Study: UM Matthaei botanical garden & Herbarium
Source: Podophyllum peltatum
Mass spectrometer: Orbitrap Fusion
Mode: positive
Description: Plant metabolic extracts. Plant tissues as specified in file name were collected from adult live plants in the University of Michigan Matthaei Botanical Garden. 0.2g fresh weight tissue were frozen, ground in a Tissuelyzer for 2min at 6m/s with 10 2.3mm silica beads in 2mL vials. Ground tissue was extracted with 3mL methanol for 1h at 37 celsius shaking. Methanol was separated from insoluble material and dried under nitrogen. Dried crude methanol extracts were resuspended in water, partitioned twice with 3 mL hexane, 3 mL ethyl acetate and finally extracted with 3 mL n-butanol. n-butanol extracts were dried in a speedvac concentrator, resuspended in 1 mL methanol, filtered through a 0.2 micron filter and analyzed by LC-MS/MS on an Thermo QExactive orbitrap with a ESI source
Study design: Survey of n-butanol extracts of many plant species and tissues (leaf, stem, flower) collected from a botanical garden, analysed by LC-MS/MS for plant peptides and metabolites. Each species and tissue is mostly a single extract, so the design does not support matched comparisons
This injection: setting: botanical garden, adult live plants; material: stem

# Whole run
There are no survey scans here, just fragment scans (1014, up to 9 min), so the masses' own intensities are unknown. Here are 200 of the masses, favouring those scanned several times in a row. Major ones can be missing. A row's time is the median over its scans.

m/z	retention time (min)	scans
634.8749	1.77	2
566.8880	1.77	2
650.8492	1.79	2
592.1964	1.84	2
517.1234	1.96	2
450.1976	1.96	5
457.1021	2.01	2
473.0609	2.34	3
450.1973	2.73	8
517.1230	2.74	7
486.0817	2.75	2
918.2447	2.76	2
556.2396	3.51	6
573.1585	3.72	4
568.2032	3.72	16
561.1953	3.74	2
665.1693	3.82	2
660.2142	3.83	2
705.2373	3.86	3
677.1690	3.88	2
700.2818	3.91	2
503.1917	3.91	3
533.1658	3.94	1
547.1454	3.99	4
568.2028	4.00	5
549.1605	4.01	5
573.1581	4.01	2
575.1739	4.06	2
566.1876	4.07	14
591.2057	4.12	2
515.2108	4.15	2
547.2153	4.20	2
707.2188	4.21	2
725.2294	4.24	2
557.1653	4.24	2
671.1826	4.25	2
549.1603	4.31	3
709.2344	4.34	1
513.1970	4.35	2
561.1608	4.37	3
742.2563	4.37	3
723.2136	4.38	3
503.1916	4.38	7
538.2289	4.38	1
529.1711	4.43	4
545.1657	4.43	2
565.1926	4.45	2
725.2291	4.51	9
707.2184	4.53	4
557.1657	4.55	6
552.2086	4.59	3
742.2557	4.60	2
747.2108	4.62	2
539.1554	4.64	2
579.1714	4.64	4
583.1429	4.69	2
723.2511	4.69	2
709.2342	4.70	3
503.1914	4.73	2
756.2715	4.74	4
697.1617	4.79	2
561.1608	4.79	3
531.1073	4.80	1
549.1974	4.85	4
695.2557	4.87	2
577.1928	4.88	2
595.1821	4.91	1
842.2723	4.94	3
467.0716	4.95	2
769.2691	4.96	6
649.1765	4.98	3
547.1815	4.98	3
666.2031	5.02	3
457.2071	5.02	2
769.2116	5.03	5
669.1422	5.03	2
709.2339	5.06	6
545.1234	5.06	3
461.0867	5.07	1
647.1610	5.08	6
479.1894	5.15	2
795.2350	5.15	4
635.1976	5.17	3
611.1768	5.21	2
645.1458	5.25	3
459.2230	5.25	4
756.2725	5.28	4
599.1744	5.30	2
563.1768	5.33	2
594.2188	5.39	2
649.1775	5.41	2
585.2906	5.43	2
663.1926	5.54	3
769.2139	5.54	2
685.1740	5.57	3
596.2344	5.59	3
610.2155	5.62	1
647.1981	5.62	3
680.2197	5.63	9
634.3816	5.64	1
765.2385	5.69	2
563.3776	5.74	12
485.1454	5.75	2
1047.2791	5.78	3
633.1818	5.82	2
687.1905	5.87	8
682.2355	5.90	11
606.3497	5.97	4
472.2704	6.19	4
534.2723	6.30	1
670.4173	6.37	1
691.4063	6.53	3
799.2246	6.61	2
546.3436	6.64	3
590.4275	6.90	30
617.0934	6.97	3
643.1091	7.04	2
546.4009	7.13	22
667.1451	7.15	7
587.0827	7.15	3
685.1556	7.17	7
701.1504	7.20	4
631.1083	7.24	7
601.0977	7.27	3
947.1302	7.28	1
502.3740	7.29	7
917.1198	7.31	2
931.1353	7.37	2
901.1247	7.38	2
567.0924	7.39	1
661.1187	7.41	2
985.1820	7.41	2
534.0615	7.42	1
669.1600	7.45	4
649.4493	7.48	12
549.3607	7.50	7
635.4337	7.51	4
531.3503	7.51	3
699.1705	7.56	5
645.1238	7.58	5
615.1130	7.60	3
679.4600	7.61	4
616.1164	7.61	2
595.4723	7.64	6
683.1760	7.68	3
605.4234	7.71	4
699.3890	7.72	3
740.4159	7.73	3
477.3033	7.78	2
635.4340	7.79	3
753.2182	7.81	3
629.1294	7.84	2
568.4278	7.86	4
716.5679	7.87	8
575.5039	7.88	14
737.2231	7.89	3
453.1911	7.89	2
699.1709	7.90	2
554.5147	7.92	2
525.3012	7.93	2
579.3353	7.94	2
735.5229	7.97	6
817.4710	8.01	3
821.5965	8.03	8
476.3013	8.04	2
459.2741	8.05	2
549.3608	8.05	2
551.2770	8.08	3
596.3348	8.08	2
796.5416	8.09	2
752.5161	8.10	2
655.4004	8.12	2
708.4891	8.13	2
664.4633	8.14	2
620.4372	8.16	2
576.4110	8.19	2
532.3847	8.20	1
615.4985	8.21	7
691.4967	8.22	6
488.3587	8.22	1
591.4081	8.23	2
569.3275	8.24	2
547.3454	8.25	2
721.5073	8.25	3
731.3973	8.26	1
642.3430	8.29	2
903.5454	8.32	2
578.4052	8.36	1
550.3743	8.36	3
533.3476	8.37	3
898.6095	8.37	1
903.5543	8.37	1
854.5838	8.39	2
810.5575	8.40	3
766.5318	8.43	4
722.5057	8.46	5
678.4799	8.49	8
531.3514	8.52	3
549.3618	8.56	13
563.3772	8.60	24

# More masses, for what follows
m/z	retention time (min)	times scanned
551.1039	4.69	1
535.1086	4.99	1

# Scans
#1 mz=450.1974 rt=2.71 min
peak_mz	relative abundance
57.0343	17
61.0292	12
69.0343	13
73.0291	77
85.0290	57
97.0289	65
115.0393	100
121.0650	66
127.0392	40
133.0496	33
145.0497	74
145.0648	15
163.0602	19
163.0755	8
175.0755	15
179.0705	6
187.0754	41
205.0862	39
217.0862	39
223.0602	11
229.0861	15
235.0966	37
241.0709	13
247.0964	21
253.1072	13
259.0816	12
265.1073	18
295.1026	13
Tentatively OCC1OC(OCCc2ccc(O)cc2)C(OC2OCC(O)C(O)C2O)C(O)C1O or a related isomer (C19H28O11, [M+NH4]+). (p = 0.52). Class: Organooxygen compounds.
Structure candidates for C19H28O11 [M+NH4]+, most likely first:
- OCC1OC(OCCc2ccc(O)cc2)C(OC2OCC(O)C(O)C2O)C(O)C1O 0.22
- OCCc1ccc(OC2OC(COC3OCC(O)C(O)C3O)C(O)C(O)C2O)cc1 0.09
- Oc1ccc(CCOC2OC(COC3OCC(O)C(O)C3O)C(O)C(O)C2O)cc1 0.08
- Darendoside A, OCC1OC(OCCc2ccc(O)cc2)C(OC2OCC(O)(CO)C2O)C(O)C1O 0.03
- none of these 0.58
Peaks:
- 57.0343 C3H5O+
- 61.0292 C2H5O2+
- 69.0343 C4H5O+
- 73.0291 C3H5O2+
- 85.0290 C4H5O2+
- 97.0289 C5H5O2+
- 115.0393 C5H7O3+
- 121.0650 C8H9O+
- 127.0392 C6H7O3+
- 133.0496 C5H9O4+
- 145.0497 C6H9O4+
- 145.0648 C10H9O+
- 163.0602 C6H11O5+
- 163.0755 C10H11O2+
- 175.0755 C11H11O2+
- 179.0705 C10H11O3+
- 187.0754 C12H11O2+
- 205.0862 C12H13O3+
- 217.0862 C13H13O3+
- 223.0602 C11H11O5+
- 229.0861 C14H13O3+
- 235.0966 C13H15O4+
- 241.0709 C11H13O6+
- 247.0964 C14H15O4+
- 253.1072 C13H17O5+
- 259.0816 C11H15O7+
- 295.1026 C11H19O9+

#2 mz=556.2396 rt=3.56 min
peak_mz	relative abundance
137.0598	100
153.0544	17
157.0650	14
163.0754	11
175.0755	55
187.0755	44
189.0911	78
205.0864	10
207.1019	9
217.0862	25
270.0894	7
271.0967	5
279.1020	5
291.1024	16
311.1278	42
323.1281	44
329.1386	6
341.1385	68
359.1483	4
[M+NH4]+ of C26H34O12; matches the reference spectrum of COc1cc(C(O)C2COC(c3ccc(OC4OC(CO)C(O)C(O)C4O)c(OC)c3)C2CO)ccc1O. A positional isomer or stereoisomer could give the same spectrum. (Lignans, neolignans and related compounds > Lignan glycosides).
Peaks:
- 137.0598 C8H9O2+
- 153.0544 C8H9O3+
- 157.0650 C11H9O+
- 163.0754 C10H11O2+
- 175.0755 C11H11O2+
- 187.0755 C12H11O2+
- 189.0911 C12H13O2+
- 205.0864 C12H13O3+
- 207.1019 C12H15O3+
- 217.0862 C13H13O3+
- 271.0967 C16H15O4+
- 279.1020 C18H15O3+
- 291.1024 C19H15O3+

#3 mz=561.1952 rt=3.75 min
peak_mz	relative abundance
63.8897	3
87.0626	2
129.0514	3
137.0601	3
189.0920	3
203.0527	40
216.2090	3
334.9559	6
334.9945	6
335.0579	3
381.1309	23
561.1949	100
[M+Na]+ of C26H34O12; probably Tanegoside (Not validated), COc1cc(C2OCC(C(OC3OC(CO)C(O)C(O)C3O)c3ccc(O)c(OC)c3)C2CO)ccc1O or a near isomer. (p = 0.82). Class: Lignan glycosides.
Structure candidates for C26H34O12 [M+Na]+, most likely first:
- Tanegoside (Not validated), COc1cc(C2OCC(C(OC3OC(CO)C(O)C(O)C3O)c3ccc(O)c(OC)c3)C2CO)ccc1O 0.17
- none of these 0.83
Peaks:
- 129.0514 C4H10NaO3+
- 137.0601 C8H9O2+
- 189.0920 C12H13O2+
- 203.0527 C6H12NaO6+
- 335.0579 C10H16NaO11+
- 381.1309 C20H22NaO6+
- 561.1949 C26H34NaO12+ (precursor)

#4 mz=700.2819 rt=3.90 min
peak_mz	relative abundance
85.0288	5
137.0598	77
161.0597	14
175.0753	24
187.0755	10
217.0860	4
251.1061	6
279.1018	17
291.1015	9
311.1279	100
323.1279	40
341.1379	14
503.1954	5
Tentatively COc1cc(C2Oc3c(OC)cc(C=CCOC4OC(CO)C(O)C(O)C4O)cc3C2CO)ccc1OC1OC(CO)C(O)C(O)C1O or a related isomer (C32H42O16, [M+NH4]+). (p = 0.53). Class: 2-arylbenzofuran flavonoids.
Peaks:
- 85.0288 C4H5O2+
- 137.0598 C8H9O2+
- 161.0597 C10H9O2+
- 175.0753 C11H11O2+
- 187.0755 C12H11O2+
- 217.0860 C13H13O3+
- 251.1061 C17H15O2+
- 279.1018 C18H15O3+
- 291.1015 C19H15O3+
- 311.1279 C19H19O4+
- 323.1279 C20H19O4+
- 341.1379 C20H21O5+
- 503.1954 C19H35O15+

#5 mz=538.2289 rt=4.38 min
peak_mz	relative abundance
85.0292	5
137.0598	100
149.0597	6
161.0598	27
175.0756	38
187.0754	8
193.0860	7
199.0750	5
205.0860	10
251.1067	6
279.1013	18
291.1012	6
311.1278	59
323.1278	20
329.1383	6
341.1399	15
[M+NH4]+ of C26H32O11. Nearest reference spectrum Dehydrodiconiferyl alcohol 4-O-beta-D-glucopyranoside, COc1cc(C2Oc3c(OC)cc(C=CCO)cc3C2CO)ccc1OC1OC(CO)C(O)C(O)C1O; the fit is partial, so an isomer is as likely. Belongs to Phenylpropanoids and polyketides > 2-arylbenzofuran flavonoids.
Peaks:
- 85.0292 C4H5O2+
- 137.0598 C8H9O2+
- 149.0597 C9H9O2+
- 161.0598 C10H9O2+
- 175.0756 C11H11O2+
- 187.0754 C12H11O2+
- 193.0860 C11H13O3+
- 199.0750 C13H11O2+
- 205.0860 C12H13O3+
- 251.1067 C17H15O2+
- 279.1013 C18H15O3+
- 291.1012 C19H15O3+
- 311.1278 C19H19O4+
- 329.1383 C19H21O5+
- 341.1399 C20H21O5+

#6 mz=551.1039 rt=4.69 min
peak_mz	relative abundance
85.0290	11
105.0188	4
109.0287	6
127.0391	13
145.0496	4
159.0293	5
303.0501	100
Quercetin 3-O-malonylglucoside, C24H22O15, [M+H]+, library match (level 2). SMILES O=C(O)CC(=O)OCC1OC(Oc2c(-c3ccc(O)c(O)c3)oc3cc(O)cc(O)c3c2=O)C(O)C(O)C1O No standard was run, so an isomer is possible. Class: Phenylpropanoids and polyketides / Flavonoids.
Peaks:
- 85.0290 C4H5O2+
- 105.0188 C3H5O4+
- 109.0287 C6H5O2+
- 127.0391 C6H7O3+
- 145.0496 C6H9O4+
- 159.0293 C6H7O5+
- 303.0501 C15H11O7+

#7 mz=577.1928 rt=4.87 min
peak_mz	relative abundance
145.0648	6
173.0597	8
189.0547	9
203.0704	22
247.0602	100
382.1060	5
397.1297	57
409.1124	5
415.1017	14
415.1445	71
[M+H]+ of C28H32O13; probably beta-Peltatin-5-o-glucopyranoside, COc1cc(C2c3cc4c(c(OC5OC(CO)C(O)C(O)C5O)c3CC3COC(=O)C32)OCO4)cc(OC)c1OC or a near isomer. (p = 0.85).
Structure candidates for C28H32O13 [M+H]+, most likely first:
- beta-Peltatin-5-o-glucopyranoside, COc1cc(C2c3cc4c(c(OC5OC(CO)C(O)C(O)C5O)c3CC3COC(=O)C32)OCO4)cc(OC)c1OC 0.47
- Podophyllotoxin, glucoside, COc1cc(C2c3cc4c(cc3C(OC3OC(CO)C(O)C(O)C3O)C3COC(=O)C23)OCO4)cc(OC)c1OC 0.05
- none of these 0.48
Peaks:
- 145.0648 C10H9O+
- 173.0597 C11H9O2+
- 189.0547 C11H9O3+
- 203.0704 C12H11O3+
- 247.0602 C13H11O5+
- 397.1297 C22H21O7+
- 409.1124 C19H21O10+
- 415.1017 C21H19O9+

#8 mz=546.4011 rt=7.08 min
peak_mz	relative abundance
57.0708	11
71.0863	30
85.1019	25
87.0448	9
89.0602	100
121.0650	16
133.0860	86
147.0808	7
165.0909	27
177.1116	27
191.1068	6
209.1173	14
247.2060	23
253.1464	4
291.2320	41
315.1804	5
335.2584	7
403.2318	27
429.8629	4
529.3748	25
Tentatively CCCCCCCCCc1ccc(OCCOCCOCCOCCOCCOCCOCCO)cc1 or a related isomer (C29H52O8, [M+NH4]+). (p = 0.52). Class: Benzene and substituted derivatives.
Structure candidates for C29H52O8 [M+NH4]+, most likely first:
- CCCCCCCCCc1ccc(OCCOCCOCCOCCOCCOCCOCCO)cc1 0.22
- CCCCCCC(C)(C)c1ccc(OCCOCCOCCOCCOCCOCCOCCO)cc1 0.18
- none of these 0.60
Peaks:
- 57.0708 C4H9+
- 71.0863 C5H11+
- 85.1019 C6H13+
- 87.0448 C4H7O2+
- 121.0650 C8H9O+
- 147.0808 C10H11O+
- 165.0909 C10H13O2+
- 191.1068 C12H15O2+
- 209.1173 C12H17O3+
- 247.2060 C17H27O+
- 291.2320 C19H31O2+
- 315.1804 C16H27O6+
- 403.2318 C20H35O8+
- 529.3748 C29H53O8+ (NH3 lost)

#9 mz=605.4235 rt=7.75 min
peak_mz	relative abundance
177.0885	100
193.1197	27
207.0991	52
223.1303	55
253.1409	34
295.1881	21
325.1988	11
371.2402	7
[M+Na]+ of C30H62O10; probably Polidocanol, CCCCCCCCCCCCOCCOCCOCCOCCOCCOCCOCCOCCOCCO or a near isomer. This ion alone may not settle the call. (p = 0.74).
Peaks:
- 371.2402 C18H36NaO6+

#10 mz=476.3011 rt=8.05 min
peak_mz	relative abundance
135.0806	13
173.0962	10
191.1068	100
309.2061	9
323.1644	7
Likely CCCCOCCOCC(O)COc1ccc(C(C)(C)c2ccc(OCC3CO3)cc2)cc1 (C27H38O6, [M+NH4]+). (p = 0.78). Class: Benzene and substituted derivatives.
Structure candidates for C27H38O6 [M+NH4]+, most likely first:
- CCCCOCCOCC(O)COc1ccc(C(C)(C)c2ccc(OCC3CO3)cc2)cc1 0.78
- none of these 0.22
Peaks:
- 135.0806 C9H11O+
- 173.0962 C12H13O+
- 191.1068 C12H15O2+
- 309.2061 C18H29O4+

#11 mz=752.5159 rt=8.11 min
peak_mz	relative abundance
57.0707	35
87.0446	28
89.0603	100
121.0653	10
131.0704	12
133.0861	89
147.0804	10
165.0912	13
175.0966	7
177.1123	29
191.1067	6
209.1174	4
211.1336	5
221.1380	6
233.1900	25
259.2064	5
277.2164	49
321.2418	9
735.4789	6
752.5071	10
Likely CC(C)(C)CC(C)(C)c1ccc(OCCOCCOCCOCCOCCOCCOCCOCCOCCOCCOCCOCCO)cc1 (C38H70O13, [M+NH4]+). (p = 0.74). Class: Benzene and substituted derivatives.
Structure candidates for C38H70O13 [M+NH4]+, most likely first:
- CC(C)(C)CC(C)(C)c1ccc(OCCOCCOCCOCCOCCOCCOCCOCCOCCOCCOCCOCCO)cc1 0.74
- CCCCCCCCc1ccc(OCCOCCOCCOCCOCCOCCOCCOCCOCCOCCOCCOCCO)cc1 0.04
- none of these 0.22
Peaks:
- 57.0707 C4H9+
- 87.0446 C4H7O2+
- 89.0603 C4H9O2+
- 121.0653 C8H9O+
- 131.0704 C6H11O3+
- 133.0861 C6H13O3+
- 147.0804 C10H11O+
- 165.0912 C10H13O2+
- 175.0966 C8H15O4+
- 177.1123 C8H17O4+
- 191.1067 C12H15O2+
- 209.1174 C12H17O3+
- 211.1336 C12H19O3+
- 221.1380 C10H21O5+
- 233.1900 C16H25O+
- 259.2064 C18H27O+
- 277.2164 C18H29O2+
- 321.2418 C20H33O3+

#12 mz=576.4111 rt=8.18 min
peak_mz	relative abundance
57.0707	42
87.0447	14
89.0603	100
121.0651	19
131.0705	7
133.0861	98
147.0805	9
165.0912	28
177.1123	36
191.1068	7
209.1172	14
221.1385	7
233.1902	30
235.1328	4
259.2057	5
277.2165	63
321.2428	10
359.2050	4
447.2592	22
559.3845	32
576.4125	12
Tentatively Anapoe-X-114, CC(C)(C)CC(C)(C)c1ccc(OCCOCCOCCOCCOCCOCCOCCOCCO)cc1 (C30H54O9, [M+NH4]+). (p = 0.54).
Structure candidates for C30H54O9 [M+NH4]+, most likely first:
- Anapoe-X-114, CC(C)(C)CC(C)(C)c1ccc(OCCOCCOCCOCCOCCOCCOCCOCCO)cc1 0.54
- CCCCCCCCc1ccc(OCCOCCOCCOCCOCCOCCOCCOCCO)cc1 0.11
- none of these 0.35
Peaks:
- 57.0707 C4H9+
- 87.0447 C4H7O2+
- 89.0603 C4H9O2+
- 121.0651 C8H9O+
- 131.0705 C6H11O3+
- 133.0861 C6H13O3+
- 147.0805 C10H11O+
- 165.0912 C10H13O2+
- 177.1123 C8H17O4+
- 191.1068 C12H15O2+
- 209.1172 C12H17O3+
- 221.1385 C10H21O5+
- 233.1902 C16H25O+
- 235.1328 C14H19O3+
- 259.2057 C18H27O+
- 277.2165 C18H29O2+
- 359.2050 C18H31O7+
- 447.2592 C22H39O9+
- 559.3845 C30H55O9+ (NH3 lost)
- 576.4125 C30H58NO9+ (precursor)

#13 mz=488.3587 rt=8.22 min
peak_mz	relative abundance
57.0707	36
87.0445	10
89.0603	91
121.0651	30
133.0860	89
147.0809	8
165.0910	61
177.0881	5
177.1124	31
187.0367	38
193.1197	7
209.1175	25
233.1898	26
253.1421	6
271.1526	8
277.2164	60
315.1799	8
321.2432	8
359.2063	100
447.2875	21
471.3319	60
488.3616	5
Likely CC(C)(C)CC(C)(C)c1ccc(OCCOCCOCCOCCOCCOCCO)cc1 (C26H46O7, [M+NH4]+). (p = 0.77). Class: Benzene and substituted derivatives.
Structure candidates for C26H46O7 [M+NH4]+, most likely first:
- CC(C)(C)CC(C)(C)c1ccc(OCCOCCOCCOCCOCCOCCO)cc1 0.77
- none of these 0.23
Peaks:
- 57.0707 C4H9+
- 87.0445 C4H7O2+
- 121.0651 C8H9O+
- 147.0809 C10H11O+
- 165.0910 C10H13O2+
- 209.1175 C12H17O3+
- 233.1898 C16H25O+
- 315.1799 C16H27O6+
- 359.2063 C18H31O7+
- 471.3319 C26H47O7+ (NH3 lost)
- 488.3616 C26H50NO7+ (precursor)

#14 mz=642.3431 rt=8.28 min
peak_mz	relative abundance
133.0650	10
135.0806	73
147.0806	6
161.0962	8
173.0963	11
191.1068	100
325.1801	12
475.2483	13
Likely CC(C)(c1ccc(OCC(O)COc2ccc(C(C)(C)c3ccc(OCC4CO4)cc3)cc2)cc1)c1ccc(OCC2CO2)cc1 (C39H44O7, [M+NH4]+). (p = 0.70). Class: Benzene and substituted derivatives.
Structure candidates for C39H44O7 [M+NH4]+, most likely first:
- CC(C)(c1ccc(OCC(O)COc2ccc(C(C)(C)c3ccc(OCC4CO4)cc3)cc2)cc1)c1ccc(OCC2CO2)cc1 0.70
- none of these 0.30
Peaks:
- 133.0650 C9H9O+
- 135.0806 C9H11O+
- 147.0806 C10H11O+
- 161.0962 C11H13O+
- 173.0963 C12H13O+
- 191.1068 C12H15O2+
- 325.1801 C21H25O3+
- 475.2483 C30H35O5+

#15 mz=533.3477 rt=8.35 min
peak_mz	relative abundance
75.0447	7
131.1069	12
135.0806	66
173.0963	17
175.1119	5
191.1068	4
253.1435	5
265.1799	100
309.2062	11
Likely CCCCOCCOCC(O)COc1ccc(C(C)(C)c2ccc(OCC(O)COCCCC)cc2)cc1 (C31H48O7, [M+H]+). (p = 0.74). Class: Benzene and substituted derivatives.
Structure candidates for C31H48O7 [M+H]+, most likely first:
- CCCCOCCOCC(O)COc1ccc(C(C)(C)c2ccc(OCC(O)COCCCC)cc2)cc1 0.74
- none of these 0.26
Peaks:
- 75.0447 C3H7O2+
- 131.1069 C7H15O2+
- 135.0806 C9H11O+
- 173.0963 C12H13O+
- 175.1119 C12H15O+
- 191.1068 C12H15O2+
- 253.1435 C14H21O4+
- 265.1799 C16H25O3+
- 309.2062 C18H29O4+

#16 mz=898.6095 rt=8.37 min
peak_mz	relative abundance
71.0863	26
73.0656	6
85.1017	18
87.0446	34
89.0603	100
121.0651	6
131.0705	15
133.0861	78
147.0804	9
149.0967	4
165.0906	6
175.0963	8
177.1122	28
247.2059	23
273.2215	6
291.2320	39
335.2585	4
Tentatively CCCCCCCCCc1ccc(OCCOCCOCCOCCOCCOCCOCCOCCOCCOCCOCCOCCOCCOCCOCCO)cc1 or a related isomer (C45H84O16, [M+NH4]+). (p = 0.52).
Structure candidates for C45H84O16 [M+NH4]+, most likely first:
- CCCCCCCCCc1ccc(OCCOCCOCCOCCOCCOCCOCCOCCOCCOCCOCCOCCOCCOCCOCCO)cc1 0.39
- CCC(C)CCC(CC)c1ccc(OCCOCCOCCOCCOCCOCCOCCOCCOCCOCCOCCOCCOCCOCCOCCO)cc1 0.04
- none of these 0.57
Peaks:
- 71.0863 C5H11+
- 73.0656 C4H9O+
- 85.1017 C6H13+
- 87.0446 C4H7O2+
- 89.0603 C4H9O2+
- 121.0651 C8H9O+
- 131.0705 C6H11O3+
- 133.0861 C6H13O3+
- 147.0804 C10H11O+
- 149.0967 C10H13O+
- 165.0906 C10H13O2+
- 175.0963 C8H15O4+
- 177.1122 C8H17O4+
- 247.2059 C17H27O+
- 273.2215 C19H29O+
- 291.2320 C19H31O2+
- 335.2585 C21H35O3+

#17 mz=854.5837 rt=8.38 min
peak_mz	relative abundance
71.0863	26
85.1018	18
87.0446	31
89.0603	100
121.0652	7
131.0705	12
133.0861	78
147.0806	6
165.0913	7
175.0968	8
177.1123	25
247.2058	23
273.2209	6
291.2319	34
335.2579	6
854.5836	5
Tentatively CCCCCCCCCc1ccc(OCCOCCOCCOCCOCCOCCOCCOCCOCCOCCOCCOCCOCCOCCO)cc1 or a related isomer (C43H80O15, [M+NH4]+). (p = 0.52). Class: Phenol ethers.
Structure candidates for C43H80O15 [M+NH4]+, most likely first:
- CCCCCCCCCc1ccc(OCCOCCOCCOCCOCCOCCOCCOCCOCCOCCOCCOCCOCCOCCO)cc1 0.33
- CCC(C)CCC(CC)c1ccc(OCCOCCOCCOCCOCCOCCOCCOCCOCCOCCOCCOCCOCCOCCO)cc1 0.06
- CCCCCCC(C)(C)c1ccc(OCCOCCOCCOCCOCCOCCOCCOCCOCCOCCOCCOCCOCCOCCO)cc1 0.04
- none of these 0.57
Peaks:
- 71.0863 C5H11+
- 85.1018 C6H13+
- 87.0446 C4H7O2+
- 89.0603 C4H9O2+
- 121.0652 C8H9O+
- 131.0705 C6H11O3+
- 133.0861 C6H13O3+
- 147.0806 C10H11O+
- 165.0913 C10H13O2+
- 175.0968 C8H15O4+
- 177.1123 C8H17O4+
- 247.2058 C17H27O+
- 273.2209 C19H29O+
- 291.2319 C19H31O2+
- 335.2579 C21H35O3+
- 854.5836 C43H84NO15+ (precursor)

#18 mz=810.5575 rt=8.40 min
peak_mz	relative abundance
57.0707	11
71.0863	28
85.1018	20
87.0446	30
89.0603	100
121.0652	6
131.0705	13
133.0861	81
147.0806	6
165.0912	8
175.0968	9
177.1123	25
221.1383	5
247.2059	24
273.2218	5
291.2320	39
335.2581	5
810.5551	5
Tentatively CCCCCCCCCc1ccc(OCCOCCOCCOCCOCCOCCOCCOCCOCCOCCOCCOCCOCCO)cc1 or a related isomer (C41H76O14, [M+NH4]+). (p = 0.52).
Structure candidates for C41H76O14 [M+NH4]+, most likely first:
- CCCCCCCCCc1ccc(OCCOCCOCCOCCOCCOCCOCCOCCOCCOCCOCCOCCOCCO)cc1 0.23
- CCCCCCC(C)(C)c1ccc(OCCOCCOCCOCCOCCOCCOCCOCCOCCOCCOCCOCCOCCO)cc1 0.05
- CCC(C)CCC(CC)c1ccc(OCCOCCOCCOCCOCCOCCOCCOCCOCCOCCOCCOCCOCCO)cc1 0.05
- CCCCCC(C)(CC)c1ccc(OCCOCCOCCOCCOCCOCCOCCOCCOCCOCCOCCOCCOCCO)cc1 0.03
- none of these 0.64
Peaks:
- 57.0707 C4H9+
- 71.0863 C5H11+
- 85.1018 C6H13+
- 87.0446 C4H7O2+
- 89.0603 C4H9O2+
- 121.0652 C8H9O+
- 131.0705 C6H11O3+
- 133.0861 C6H13O3+
- 147.0806 C10H11O+
- 165.0912 C10H13O2+
- 175.0968 C8H15O4+
- 177.1123 C8H17O4+
- 221.1383 C10H21O5+
- 247.2059 C17H27O+
- 273.2218 C19H29O+
- 291.2320 C19H31O2+
- 335.2581 C21H35O3+
- 810.5551 C41H80NO14+ (precursor)

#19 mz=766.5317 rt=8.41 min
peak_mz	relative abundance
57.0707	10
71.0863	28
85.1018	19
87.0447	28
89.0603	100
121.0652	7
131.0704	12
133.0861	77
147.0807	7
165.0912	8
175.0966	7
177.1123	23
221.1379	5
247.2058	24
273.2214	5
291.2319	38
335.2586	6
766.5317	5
Tentatively CCCCCCCCCc1ccc(OCCOCCOCCOCCOCCOCCOCCOCCOCCOCCOCCOCCO)cc1 or a related isomer (C39H72O13, [M+NH4]+). (p = 0.52).
Structure candidates for C39H72O13 [M+NH4]+, most likely first:
- CCCCCCCCCc1ccc(OCCOCCOCCOCCOCCOCCOCCOCCOCCOCCOCCOCCO)cc1 0.33
- CCCCCCC(C)(C)c1ccc(OCCOCCOCCOCCOCCOCCOCCOCCOCCOCCOCCOCCO)cc1 0.04
- none of these 0.63
Peaks:
- 57.0707 C4H9+
- 71.0863 C5H11+
- 85.1018 C6H13+
- 87.0447 C4H7O2+
- 89.0603 C4H9O2+
- 121.0652 C8H9O+
- 131.0704 C6H11O3+
- 133.0861 C6H13O3+
- 147.0807 C10H11O+
- 165.0912 C10H13O2+
- 175.0966 C8H15O4+
- 177.1123 C8H17O4+
- 221.1379 C10H21O5+
- 247.2058 C17H27O+
- 273.2214 C19H29O+
- 291.2319 C19H31O2+
- 335.2586 C21H35O3+
- 766.5317 C39H76NO13+ (precursor)

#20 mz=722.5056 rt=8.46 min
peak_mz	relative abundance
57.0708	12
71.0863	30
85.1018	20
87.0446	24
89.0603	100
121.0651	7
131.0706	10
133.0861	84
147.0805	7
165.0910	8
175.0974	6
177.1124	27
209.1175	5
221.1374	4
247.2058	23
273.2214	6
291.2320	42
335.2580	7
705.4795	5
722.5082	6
Tentatively CCCCCCCCCc1ccc(OCCOCCOCCOCCOCCOCCOCCOCCOCCOCCOCCO)cc1 or a related isomer (C37H68O12, [M+NH4]+). (p = 0.53). Class: Phenol ethers.
Structure candidates for C37H68O12 [M+NH4]+, most likely first:
- CCCCCCCCCc1ccc(OCCOCCOCCOCCOCCOCCOCCOCCOCCOCCOCCO)cc1 0.37
- CCCCCCC(C)(C)c1ccc(OCCOCCOCCOCCOCCOCCOCCOCCOCCOCCOCCO)cc1 0.11
- CCC(C)CCC(CC)c1ccc(OCCOCCOCCOCCOCCOCCOCCOCCOCCOCCOCCO)cc1 0.06
- none of these 0.46
Peaks:
- 57.0708 C4H9+
- 71.0863 C5H11+
- 85.1018 C6H13+
- 87.0446 C4H7O2+
- 89.0603 C4H9O2+
- 121.0651 C8H9O+
- 131.0706 C6H11O3+
- 133.0861 C6H13O3+
- 147.0805 C10H11O+
- 165.0910 C10H13O2+
- 175.0974 C8H15O4+
- 177.1124 C8H17O4+
- 209.1175 C12H17O3+
- 221.1374 C10H21O5+
- 247.2058 C17H27O+
- 273.2214 C19H29O+
- 291.2320 C19H31O2+
- 335.2580 C21H35O3+
- 705.4795 C37H69O12+ (NH3 lost)
- 722.5082 C37H72NO12+ (precursor)

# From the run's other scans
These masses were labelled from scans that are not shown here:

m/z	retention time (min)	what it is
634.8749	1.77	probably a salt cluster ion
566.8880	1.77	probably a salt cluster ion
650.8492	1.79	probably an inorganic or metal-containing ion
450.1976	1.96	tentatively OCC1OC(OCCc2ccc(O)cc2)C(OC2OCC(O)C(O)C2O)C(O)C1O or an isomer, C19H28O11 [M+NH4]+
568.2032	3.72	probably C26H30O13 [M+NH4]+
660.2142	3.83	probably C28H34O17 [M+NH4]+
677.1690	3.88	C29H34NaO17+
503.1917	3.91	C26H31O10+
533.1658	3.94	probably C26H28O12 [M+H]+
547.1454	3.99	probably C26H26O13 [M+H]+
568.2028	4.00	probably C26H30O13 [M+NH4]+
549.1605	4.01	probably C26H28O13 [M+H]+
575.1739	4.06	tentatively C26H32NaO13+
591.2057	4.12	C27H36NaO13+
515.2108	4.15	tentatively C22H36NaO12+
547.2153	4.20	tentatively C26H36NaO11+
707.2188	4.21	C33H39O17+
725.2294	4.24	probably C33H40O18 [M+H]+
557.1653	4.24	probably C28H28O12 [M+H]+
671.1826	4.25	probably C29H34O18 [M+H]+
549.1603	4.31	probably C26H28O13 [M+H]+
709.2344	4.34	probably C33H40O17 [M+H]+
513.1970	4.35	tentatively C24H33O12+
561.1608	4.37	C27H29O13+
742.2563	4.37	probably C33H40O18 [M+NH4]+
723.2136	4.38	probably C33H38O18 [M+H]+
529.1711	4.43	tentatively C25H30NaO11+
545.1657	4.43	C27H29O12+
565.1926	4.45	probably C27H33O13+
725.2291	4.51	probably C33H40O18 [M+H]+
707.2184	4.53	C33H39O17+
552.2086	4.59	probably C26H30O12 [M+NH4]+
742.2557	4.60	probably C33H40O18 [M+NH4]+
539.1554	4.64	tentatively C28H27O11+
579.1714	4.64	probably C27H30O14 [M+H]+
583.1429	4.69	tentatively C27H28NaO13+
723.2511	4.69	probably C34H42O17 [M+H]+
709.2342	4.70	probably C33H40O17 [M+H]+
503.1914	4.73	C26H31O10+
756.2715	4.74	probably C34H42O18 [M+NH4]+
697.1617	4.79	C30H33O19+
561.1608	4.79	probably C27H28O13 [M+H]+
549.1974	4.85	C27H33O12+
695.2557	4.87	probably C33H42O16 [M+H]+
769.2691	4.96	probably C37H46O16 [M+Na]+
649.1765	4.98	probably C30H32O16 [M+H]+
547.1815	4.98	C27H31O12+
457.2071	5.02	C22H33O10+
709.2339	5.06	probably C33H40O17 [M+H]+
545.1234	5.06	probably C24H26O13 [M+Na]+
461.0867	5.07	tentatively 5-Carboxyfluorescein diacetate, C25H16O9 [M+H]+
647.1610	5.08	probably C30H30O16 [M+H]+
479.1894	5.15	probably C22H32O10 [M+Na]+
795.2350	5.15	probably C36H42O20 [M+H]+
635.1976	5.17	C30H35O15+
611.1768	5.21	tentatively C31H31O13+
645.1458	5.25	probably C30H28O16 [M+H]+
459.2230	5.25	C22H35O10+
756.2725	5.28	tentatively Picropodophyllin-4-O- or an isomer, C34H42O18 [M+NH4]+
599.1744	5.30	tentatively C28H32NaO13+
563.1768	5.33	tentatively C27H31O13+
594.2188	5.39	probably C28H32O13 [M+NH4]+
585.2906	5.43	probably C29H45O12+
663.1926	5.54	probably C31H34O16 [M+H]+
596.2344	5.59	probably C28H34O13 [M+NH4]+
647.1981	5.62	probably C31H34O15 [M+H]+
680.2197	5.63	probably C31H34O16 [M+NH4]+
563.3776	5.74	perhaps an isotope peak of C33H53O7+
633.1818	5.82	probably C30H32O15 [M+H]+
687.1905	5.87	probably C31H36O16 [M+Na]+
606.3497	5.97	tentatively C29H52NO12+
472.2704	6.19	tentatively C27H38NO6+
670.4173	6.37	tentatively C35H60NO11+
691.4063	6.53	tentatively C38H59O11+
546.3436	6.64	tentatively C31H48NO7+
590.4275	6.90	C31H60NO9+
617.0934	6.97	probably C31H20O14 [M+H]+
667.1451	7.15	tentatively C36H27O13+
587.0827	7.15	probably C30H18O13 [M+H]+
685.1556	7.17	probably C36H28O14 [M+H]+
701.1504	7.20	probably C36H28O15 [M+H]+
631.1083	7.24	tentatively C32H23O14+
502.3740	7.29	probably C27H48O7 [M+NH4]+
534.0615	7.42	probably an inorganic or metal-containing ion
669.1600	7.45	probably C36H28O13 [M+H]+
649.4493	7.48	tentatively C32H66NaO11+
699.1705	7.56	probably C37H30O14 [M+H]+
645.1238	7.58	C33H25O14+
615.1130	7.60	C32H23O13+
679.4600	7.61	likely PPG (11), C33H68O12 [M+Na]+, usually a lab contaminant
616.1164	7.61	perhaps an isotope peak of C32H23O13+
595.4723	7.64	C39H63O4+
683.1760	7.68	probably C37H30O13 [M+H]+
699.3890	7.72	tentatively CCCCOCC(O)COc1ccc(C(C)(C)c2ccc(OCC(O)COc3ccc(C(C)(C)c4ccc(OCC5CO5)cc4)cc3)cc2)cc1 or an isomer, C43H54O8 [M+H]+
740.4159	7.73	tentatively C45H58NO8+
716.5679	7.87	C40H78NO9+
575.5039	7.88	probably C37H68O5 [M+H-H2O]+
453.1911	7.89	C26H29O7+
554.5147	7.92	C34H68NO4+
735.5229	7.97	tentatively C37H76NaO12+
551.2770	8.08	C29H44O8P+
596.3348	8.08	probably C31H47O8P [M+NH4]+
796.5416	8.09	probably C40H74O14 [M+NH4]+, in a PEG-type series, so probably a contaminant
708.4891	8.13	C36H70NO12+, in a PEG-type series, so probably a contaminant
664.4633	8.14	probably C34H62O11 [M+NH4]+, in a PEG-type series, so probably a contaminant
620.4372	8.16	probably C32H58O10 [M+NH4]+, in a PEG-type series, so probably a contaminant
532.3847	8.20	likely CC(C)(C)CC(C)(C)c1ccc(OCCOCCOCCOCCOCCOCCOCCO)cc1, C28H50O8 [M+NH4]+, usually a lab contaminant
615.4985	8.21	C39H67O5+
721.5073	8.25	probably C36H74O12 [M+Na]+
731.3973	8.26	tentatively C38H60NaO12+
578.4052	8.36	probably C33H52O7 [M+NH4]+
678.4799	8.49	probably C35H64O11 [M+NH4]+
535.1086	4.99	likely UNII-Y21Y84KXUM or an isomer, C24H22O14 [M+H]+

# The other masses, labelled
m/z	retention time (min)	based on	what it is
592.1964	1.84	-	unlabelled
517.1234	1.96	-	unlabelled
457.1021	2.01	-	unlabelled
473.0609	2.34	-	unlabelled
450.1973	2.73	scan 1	tentatively OCC1OC(OCCc2ccc(O)cc2)C(OC2OCC(O)C(O)C2O)C(O)C1O or an isomer, C19H28O11 [M+NH4]+
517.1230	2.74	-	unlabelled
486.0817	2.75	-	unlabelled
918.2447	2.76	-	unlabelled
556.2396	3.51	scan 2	putatively COc1cc(C(O)C2COC(c3ccc(OC4OC(CO)C(O)C(O)C4O)c(OC)c3)C2CO)ccc1O or an isomer, C26H34O12 [M+NH4]+
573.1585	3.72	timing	probably [M+Na]+ of the molecule that gives 568.2032 (C26H30O13)
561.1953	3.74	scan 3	likely Tanegoside (Not validated) or an isomer, C26H34O12 [M+Na]+
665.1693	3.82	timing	probably [M+Na]+ of the molecule that gives 660.2142 (C28H34O17)
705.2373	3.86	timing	probably [M+Na]+ of the molecule that gives 700.2818 (C32H42O16)
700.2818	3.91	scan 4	tentatively COc1cc(C2Oc3c(OC)cc(C=CCOC4OC(CO)C(O)C(O)C4O)cc3C2CO)ccc1OC1OC(CO)C(O)C(O)C1O or an isomer, C32H42O16 [M+NH4]+
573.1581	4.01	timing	probably [M+Na]+ of the molecule that gives 568.2028 (C26H30O13)
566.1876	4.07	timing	probably [M+NH4]+ of the molecule that gives 549.1605 (C26H28O13)
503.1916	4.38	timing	probably [M+H-H2O]+ of the molecule that gives 538.2289 (C26H32O11)
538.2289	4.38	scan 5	tentatively Dehydrodiconiferyl alcohol 4-O-beta-D-glucopyranoside or an isomer, C26H32O11 [M+NH4]+
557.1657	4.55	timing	probably [M+Na]+ of the molecule that gives 552.2086 (C26H30O12)
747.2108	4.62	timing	probably [M+Na]+ of the molecule that gives 742.2557 (C33H40O18)
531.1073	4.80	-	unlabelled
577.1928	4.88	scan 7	likely beta-Peltatin-5-o-glucopyranoside or an isomer, C28H32O13 [M+H]+
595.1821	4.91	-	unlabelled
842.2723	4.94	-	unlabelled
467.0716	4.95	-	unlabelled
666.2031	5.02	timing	probably [M+NH4]+ of the molecule that gives 649.1765 (C30H32O16)
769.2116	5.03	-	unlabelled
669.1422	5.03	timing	probably [M+Na]+ of the molecule that gives 647.1610 (C30H30O16)
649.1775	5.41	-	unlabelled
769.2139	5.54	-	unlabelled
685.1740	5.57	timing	probably [M+Na]+ of the molecule that gives 663.1926 (C31H34O16)
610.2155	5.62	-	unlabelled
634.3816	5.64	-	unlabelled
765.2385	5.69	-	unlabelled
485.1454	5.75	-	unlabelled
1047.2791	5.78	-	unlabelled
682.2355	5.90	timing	probably [M+NH4]+ of the molecule that gives 687.1905 (C31H36O16)
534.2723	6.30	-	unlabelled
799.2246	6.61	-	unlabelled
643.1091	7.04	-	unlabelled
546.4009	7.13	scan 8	tentatively CCCCCCCCCc1ccc(OCCOCCOCCOCCOCCOCCOCCO)cc1 or an isomer, C29H52O8 [M+NH4]+, usually a lab contaminant
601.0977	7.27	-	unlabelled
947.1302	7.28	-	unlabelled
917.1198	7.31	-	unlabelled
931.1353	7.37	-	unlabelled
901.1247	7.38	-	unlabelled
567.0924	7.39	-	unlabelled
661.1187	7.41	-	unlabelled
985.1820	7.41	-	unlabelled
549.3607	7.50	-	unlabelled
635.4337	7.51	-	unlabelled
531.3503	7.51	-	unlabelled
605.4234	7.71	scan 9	likely Polidocanol or an isomer, C30H62O10 [M+Na]+, usually a lab contaminant
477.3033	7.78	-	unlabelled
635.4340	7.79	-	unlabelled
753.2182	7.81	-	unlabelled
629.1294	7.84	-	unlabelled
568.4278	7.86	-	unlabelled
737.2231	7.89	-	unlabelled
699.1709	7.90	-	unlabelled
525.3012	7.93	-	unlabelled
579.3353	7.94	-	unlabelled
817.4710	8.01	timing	probably [M+K]+ of the molecule that gives 796.5416 (C40H74O14), in a PEG-type series, so probably a contaminant
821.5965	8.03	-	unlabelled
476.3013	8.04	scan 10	likely CCCCOCCOCC(O)COc1ccc(C(C)(C)c2ccc(OCC3CO3)cc2)cc1, C27H38O6 [M+NH4]+, usually a lab contaminant
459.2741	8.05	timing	probably [M+H]+ of the molecule that gives 476.3013 (C27H38O6), usually a lab contaminant
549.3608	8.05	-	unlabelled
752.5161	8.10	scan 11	likely CC(C)(C)CC(C)(C)c1ccc(OCCOCCOCCOCCOCCOCCOCCOCCOCCOCCOCCOCCO)cc1, C38H70O13 [M+NH4]+, usually a lab contaminant
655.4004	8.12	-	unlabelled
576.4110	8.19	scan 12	tentatively Anapoe-X-114, C30H54O9 [M+NH4]+, usually a lab contaminant
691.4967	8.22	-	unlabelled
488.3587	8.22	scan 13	likely CC(C)(C)CC(C)(C)c1ccc(OCCOCCOCCOCCOCCOCCO)cc1, C26H46O7 [M+NH4]+, usually a lab contaminant
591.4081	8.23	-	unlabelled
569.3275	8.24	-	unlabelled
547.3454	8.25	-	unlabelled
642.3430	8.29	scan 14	likely CC(C)(c1ccc(OCC(O)COc2ccc(C(C)(C)c3ccc(OCC4CO4)cc3)cc2)cc1)c1ccc(OCC2CO2)cc1, C39H44O7 [M+NH4]+, usually a lab contaminant
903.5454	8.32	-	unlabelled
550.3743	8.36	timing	probably [M+NH4]+ of the molecule that gives 533.3476 (C31H48O7), usually a lab contaminant
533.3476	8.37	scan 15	likely CCCCOCCOCC(O)COc1ccc(C(C)(C)c2ccc(OCC(O)COCCCC)cc2)cc1, C31H48O7 [M+H]+, usually a lab contaminant
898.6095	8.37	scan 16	tentatively CCCCCCCCCc1ccc(OCCOCCOCCOCCOCCOCCOCCOCCOCCOCCOCCOCCOCCOCCOCCO)cc1 or an isomer, C45H84O16 [M+NH4]+, usually a lab contaminant
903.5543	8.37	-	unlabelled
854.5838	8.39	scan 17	tentatively CCCCCCCCCc1ccc(OCCOCCOCCOCCOCCOCCOCCOCCOCCOCCOCCOCCOCCOCCO)cc1 or an isomer, C43H80O15 [M+NH4]+, usually a lab contaminant
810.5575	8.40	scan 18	tentatively CCCCCCCCCc1ccc(OCCOCCOCCOCCOCCOCCOCCOCCOCCOCCOCCOCCOCCO)cc1 or an isomer, C41H76O14 [M+NH4]+, usually a lab contaminant
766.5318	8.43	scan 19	tentatively CCCCCCCCCc1ccc(OCCOCCOCCOCCOCCOCCOCCOCCOCCOCCOCCOCCO)cc1 or an isomer, C39H72O13 [M+NH4]+, usually a lab contaminant
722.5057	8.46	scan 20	tentatively CCCCCCCCCc1ccc(OCCOCCOCCOCCOCCOCCOCCOCCOCCOCCOCCO)cc1 or an isomer, C37H68O12 [M+NH4]+, usually a lab contaminant
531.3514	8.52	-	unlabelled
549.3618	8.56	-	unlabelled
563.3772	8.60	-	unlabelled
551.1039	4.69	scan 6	putatively Quercetin 3-O-malonylglucoside or an isomer, C24H22O15 [M+H]+

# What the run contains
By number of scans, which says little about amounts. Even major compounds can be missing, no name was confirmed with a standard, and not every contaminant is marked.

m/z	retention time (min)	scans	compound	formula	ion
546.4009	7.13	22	tentatively CCCCCCCCCc1ccc(OCCOCCOCCOCCOCCOCCOCCO)cc1 or an isomer, usually a lab contaminant	C29H52O8	[M+NH4]+
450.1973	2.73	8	tentatively OCC1OC(OCCc2ccc(O)cc2)C(OC2OCC(O)C(O)C2O)C(O)C1O or an isomer	C19H28O11	[M+NH4]+
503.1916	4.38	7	tentatively Dehydrodiconiferyl alcohol 4-O-beta-D-glucopyranoside or an isomer	C26H32O11	probably [M+H-H2O]+
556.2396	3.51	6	putatively COc1cc(C(O)C2COC(c3ccc(OC4OC(CO)C(O)C(O)C4O)c(OC)c3)C2CO)ccc1O or an isomer	C26H34O12	[M+NH4]+
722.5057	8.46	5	tentatively CCCCCCCCCc1ccc(OCCOCCOCCOCCOCCOCCOCCOCCOCCOCCOCCO)cc1 or an isomer, usually a lab contaminant	C37H68O12	[M+NH4]+
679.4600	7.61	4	likely PPG (11), usually a lab contaminant	C33H68O12	[M+Na]+
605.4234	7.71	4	likely Polidocanol or an isomer, usually a lab contaminant	C30H62O10	[M+Na]+
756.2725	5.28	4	tentatively Picropodophyllin-4-O- or an isomer	C34H42O18	[M+NH4]+
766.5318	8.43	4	tentatively CCCCCCCCCc1ccc(OCCOCCOCCOCCOCCOCCOCCOCCOCCOCCOCCOCCO)cc1 or an isomer, usually a lab contaminant	C39H72O13	[M+NH4]+
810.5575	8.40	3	tentatively CCCCCCCCCc1ccc(OCCOCCOCCOCCOCCOCCOCCOCCOCCOCCOCCOCCOCCO)cc1 or an isomer, usually a lab contaminant	C41H76O14	[M+NH4]+
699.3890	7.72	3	tentatively CCCCOCC(O)COc1ccc(C(C)(C)c2ccc(OCC(O)COc3ccc(C(C)(C)c4ccc(OCC5CO5)cc4)cc3)cc2)cc1 or an isomer	C43H54O8	[M+H]+
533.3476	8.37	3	likely CCCCOCCOCC(O)COc1ccc(C(C)(C)c2ccc(OCC(O)COCCCC)cc2)cc1, usually a lab contaminant	C31H48O7	[M+H]+
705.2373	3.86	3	tentatively COc1cc(C2Oc3c(OC)cc(C=CCOC4OC(CO)C(O)C(O)C4O)cc3C2CO)ccc1OC1OC(CO)C(O)C(O)C1O or an isomer	C32H42O16	probably [M+Na]+
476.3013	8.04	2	likely CCCCOCCOCC(O)COc1ccc(C(C)(C)c2ccc(OCC3CO3)cc2)cc1, usually a lab contaminant	C27H38O6	[M+NH4]+
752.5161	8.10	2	likely CC(C)(C)CC(C)(C)c1ccc(OCCOCCOCCOCCOCCOCCOCCOCCOCCOCCOCCOCCO)cc1, usually a lab contaminant	C38H70O13	[M+NH4]+
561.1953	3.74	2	likely Tanegoside (Not validated) or an isomer	C26H34O12	[M+Na]+
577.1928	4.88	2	likely beta-Peltatin-5-o-glucopyranoside or an isomer	C28H32O13	[M+H]+
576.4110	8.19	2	tentatively Anapoe-X-114, usually a lab contaminant	C30H54O9	[M+NH4]+
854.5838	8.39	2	tentatively CCCCCCCCCc1ccc(OCCOCCOCCOCCOCCOCCOCCOCCOCCOCCOCCOCCOCCOCCO)cc1 or an isomer, usually a lab contaminant	C43H80O15	[M+NH4]+
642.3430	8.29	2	likely CC(C)(c1ccc(OCC(O)COc2ccc(C(C)(C)c3ccc(OCC4CO4)cc3)cc2)cc1)c1ccc(OCC2CO2)cc1, usually a lab contaminant	C39H44O7	[M+NH4]+
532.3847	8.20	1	likely CC(C)(C)CC(C)(C)c1ccc(OCCOCCOCCOCCOCCOCCOCCO)cc1, usually a lab contaminant	C28H50O8	[M+NH4]+
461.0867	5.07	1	tentatively 5-Carboxyfluorescein diacetate	C25H16O9	[M+H]+
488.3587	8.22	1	likely CC(C)(C)CC(C)(C)c1ccc(OCCOCCOCCOCCOCCOCCO)cc1, usually a lab contaminant	C26H46O7	[M+NH4]+
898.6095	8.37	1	tentatively CCCCCCCCCc1ccc(OCCOCCOCCOCCOCCOCCOCCOCCOCCOCCOCCOCCOCCOCCOCCO)cc1 or an isomer, usually a lab contaminant	C45H84O16	[M+NH4]+
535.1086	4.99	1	likely UNII-Y21Y84KXUM or an isomer	C24H22O14	[M+H]+
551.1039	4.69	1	putatively Quercetin 3-O-malonylglucoside or an isomer	C24H22O15	[M+H]+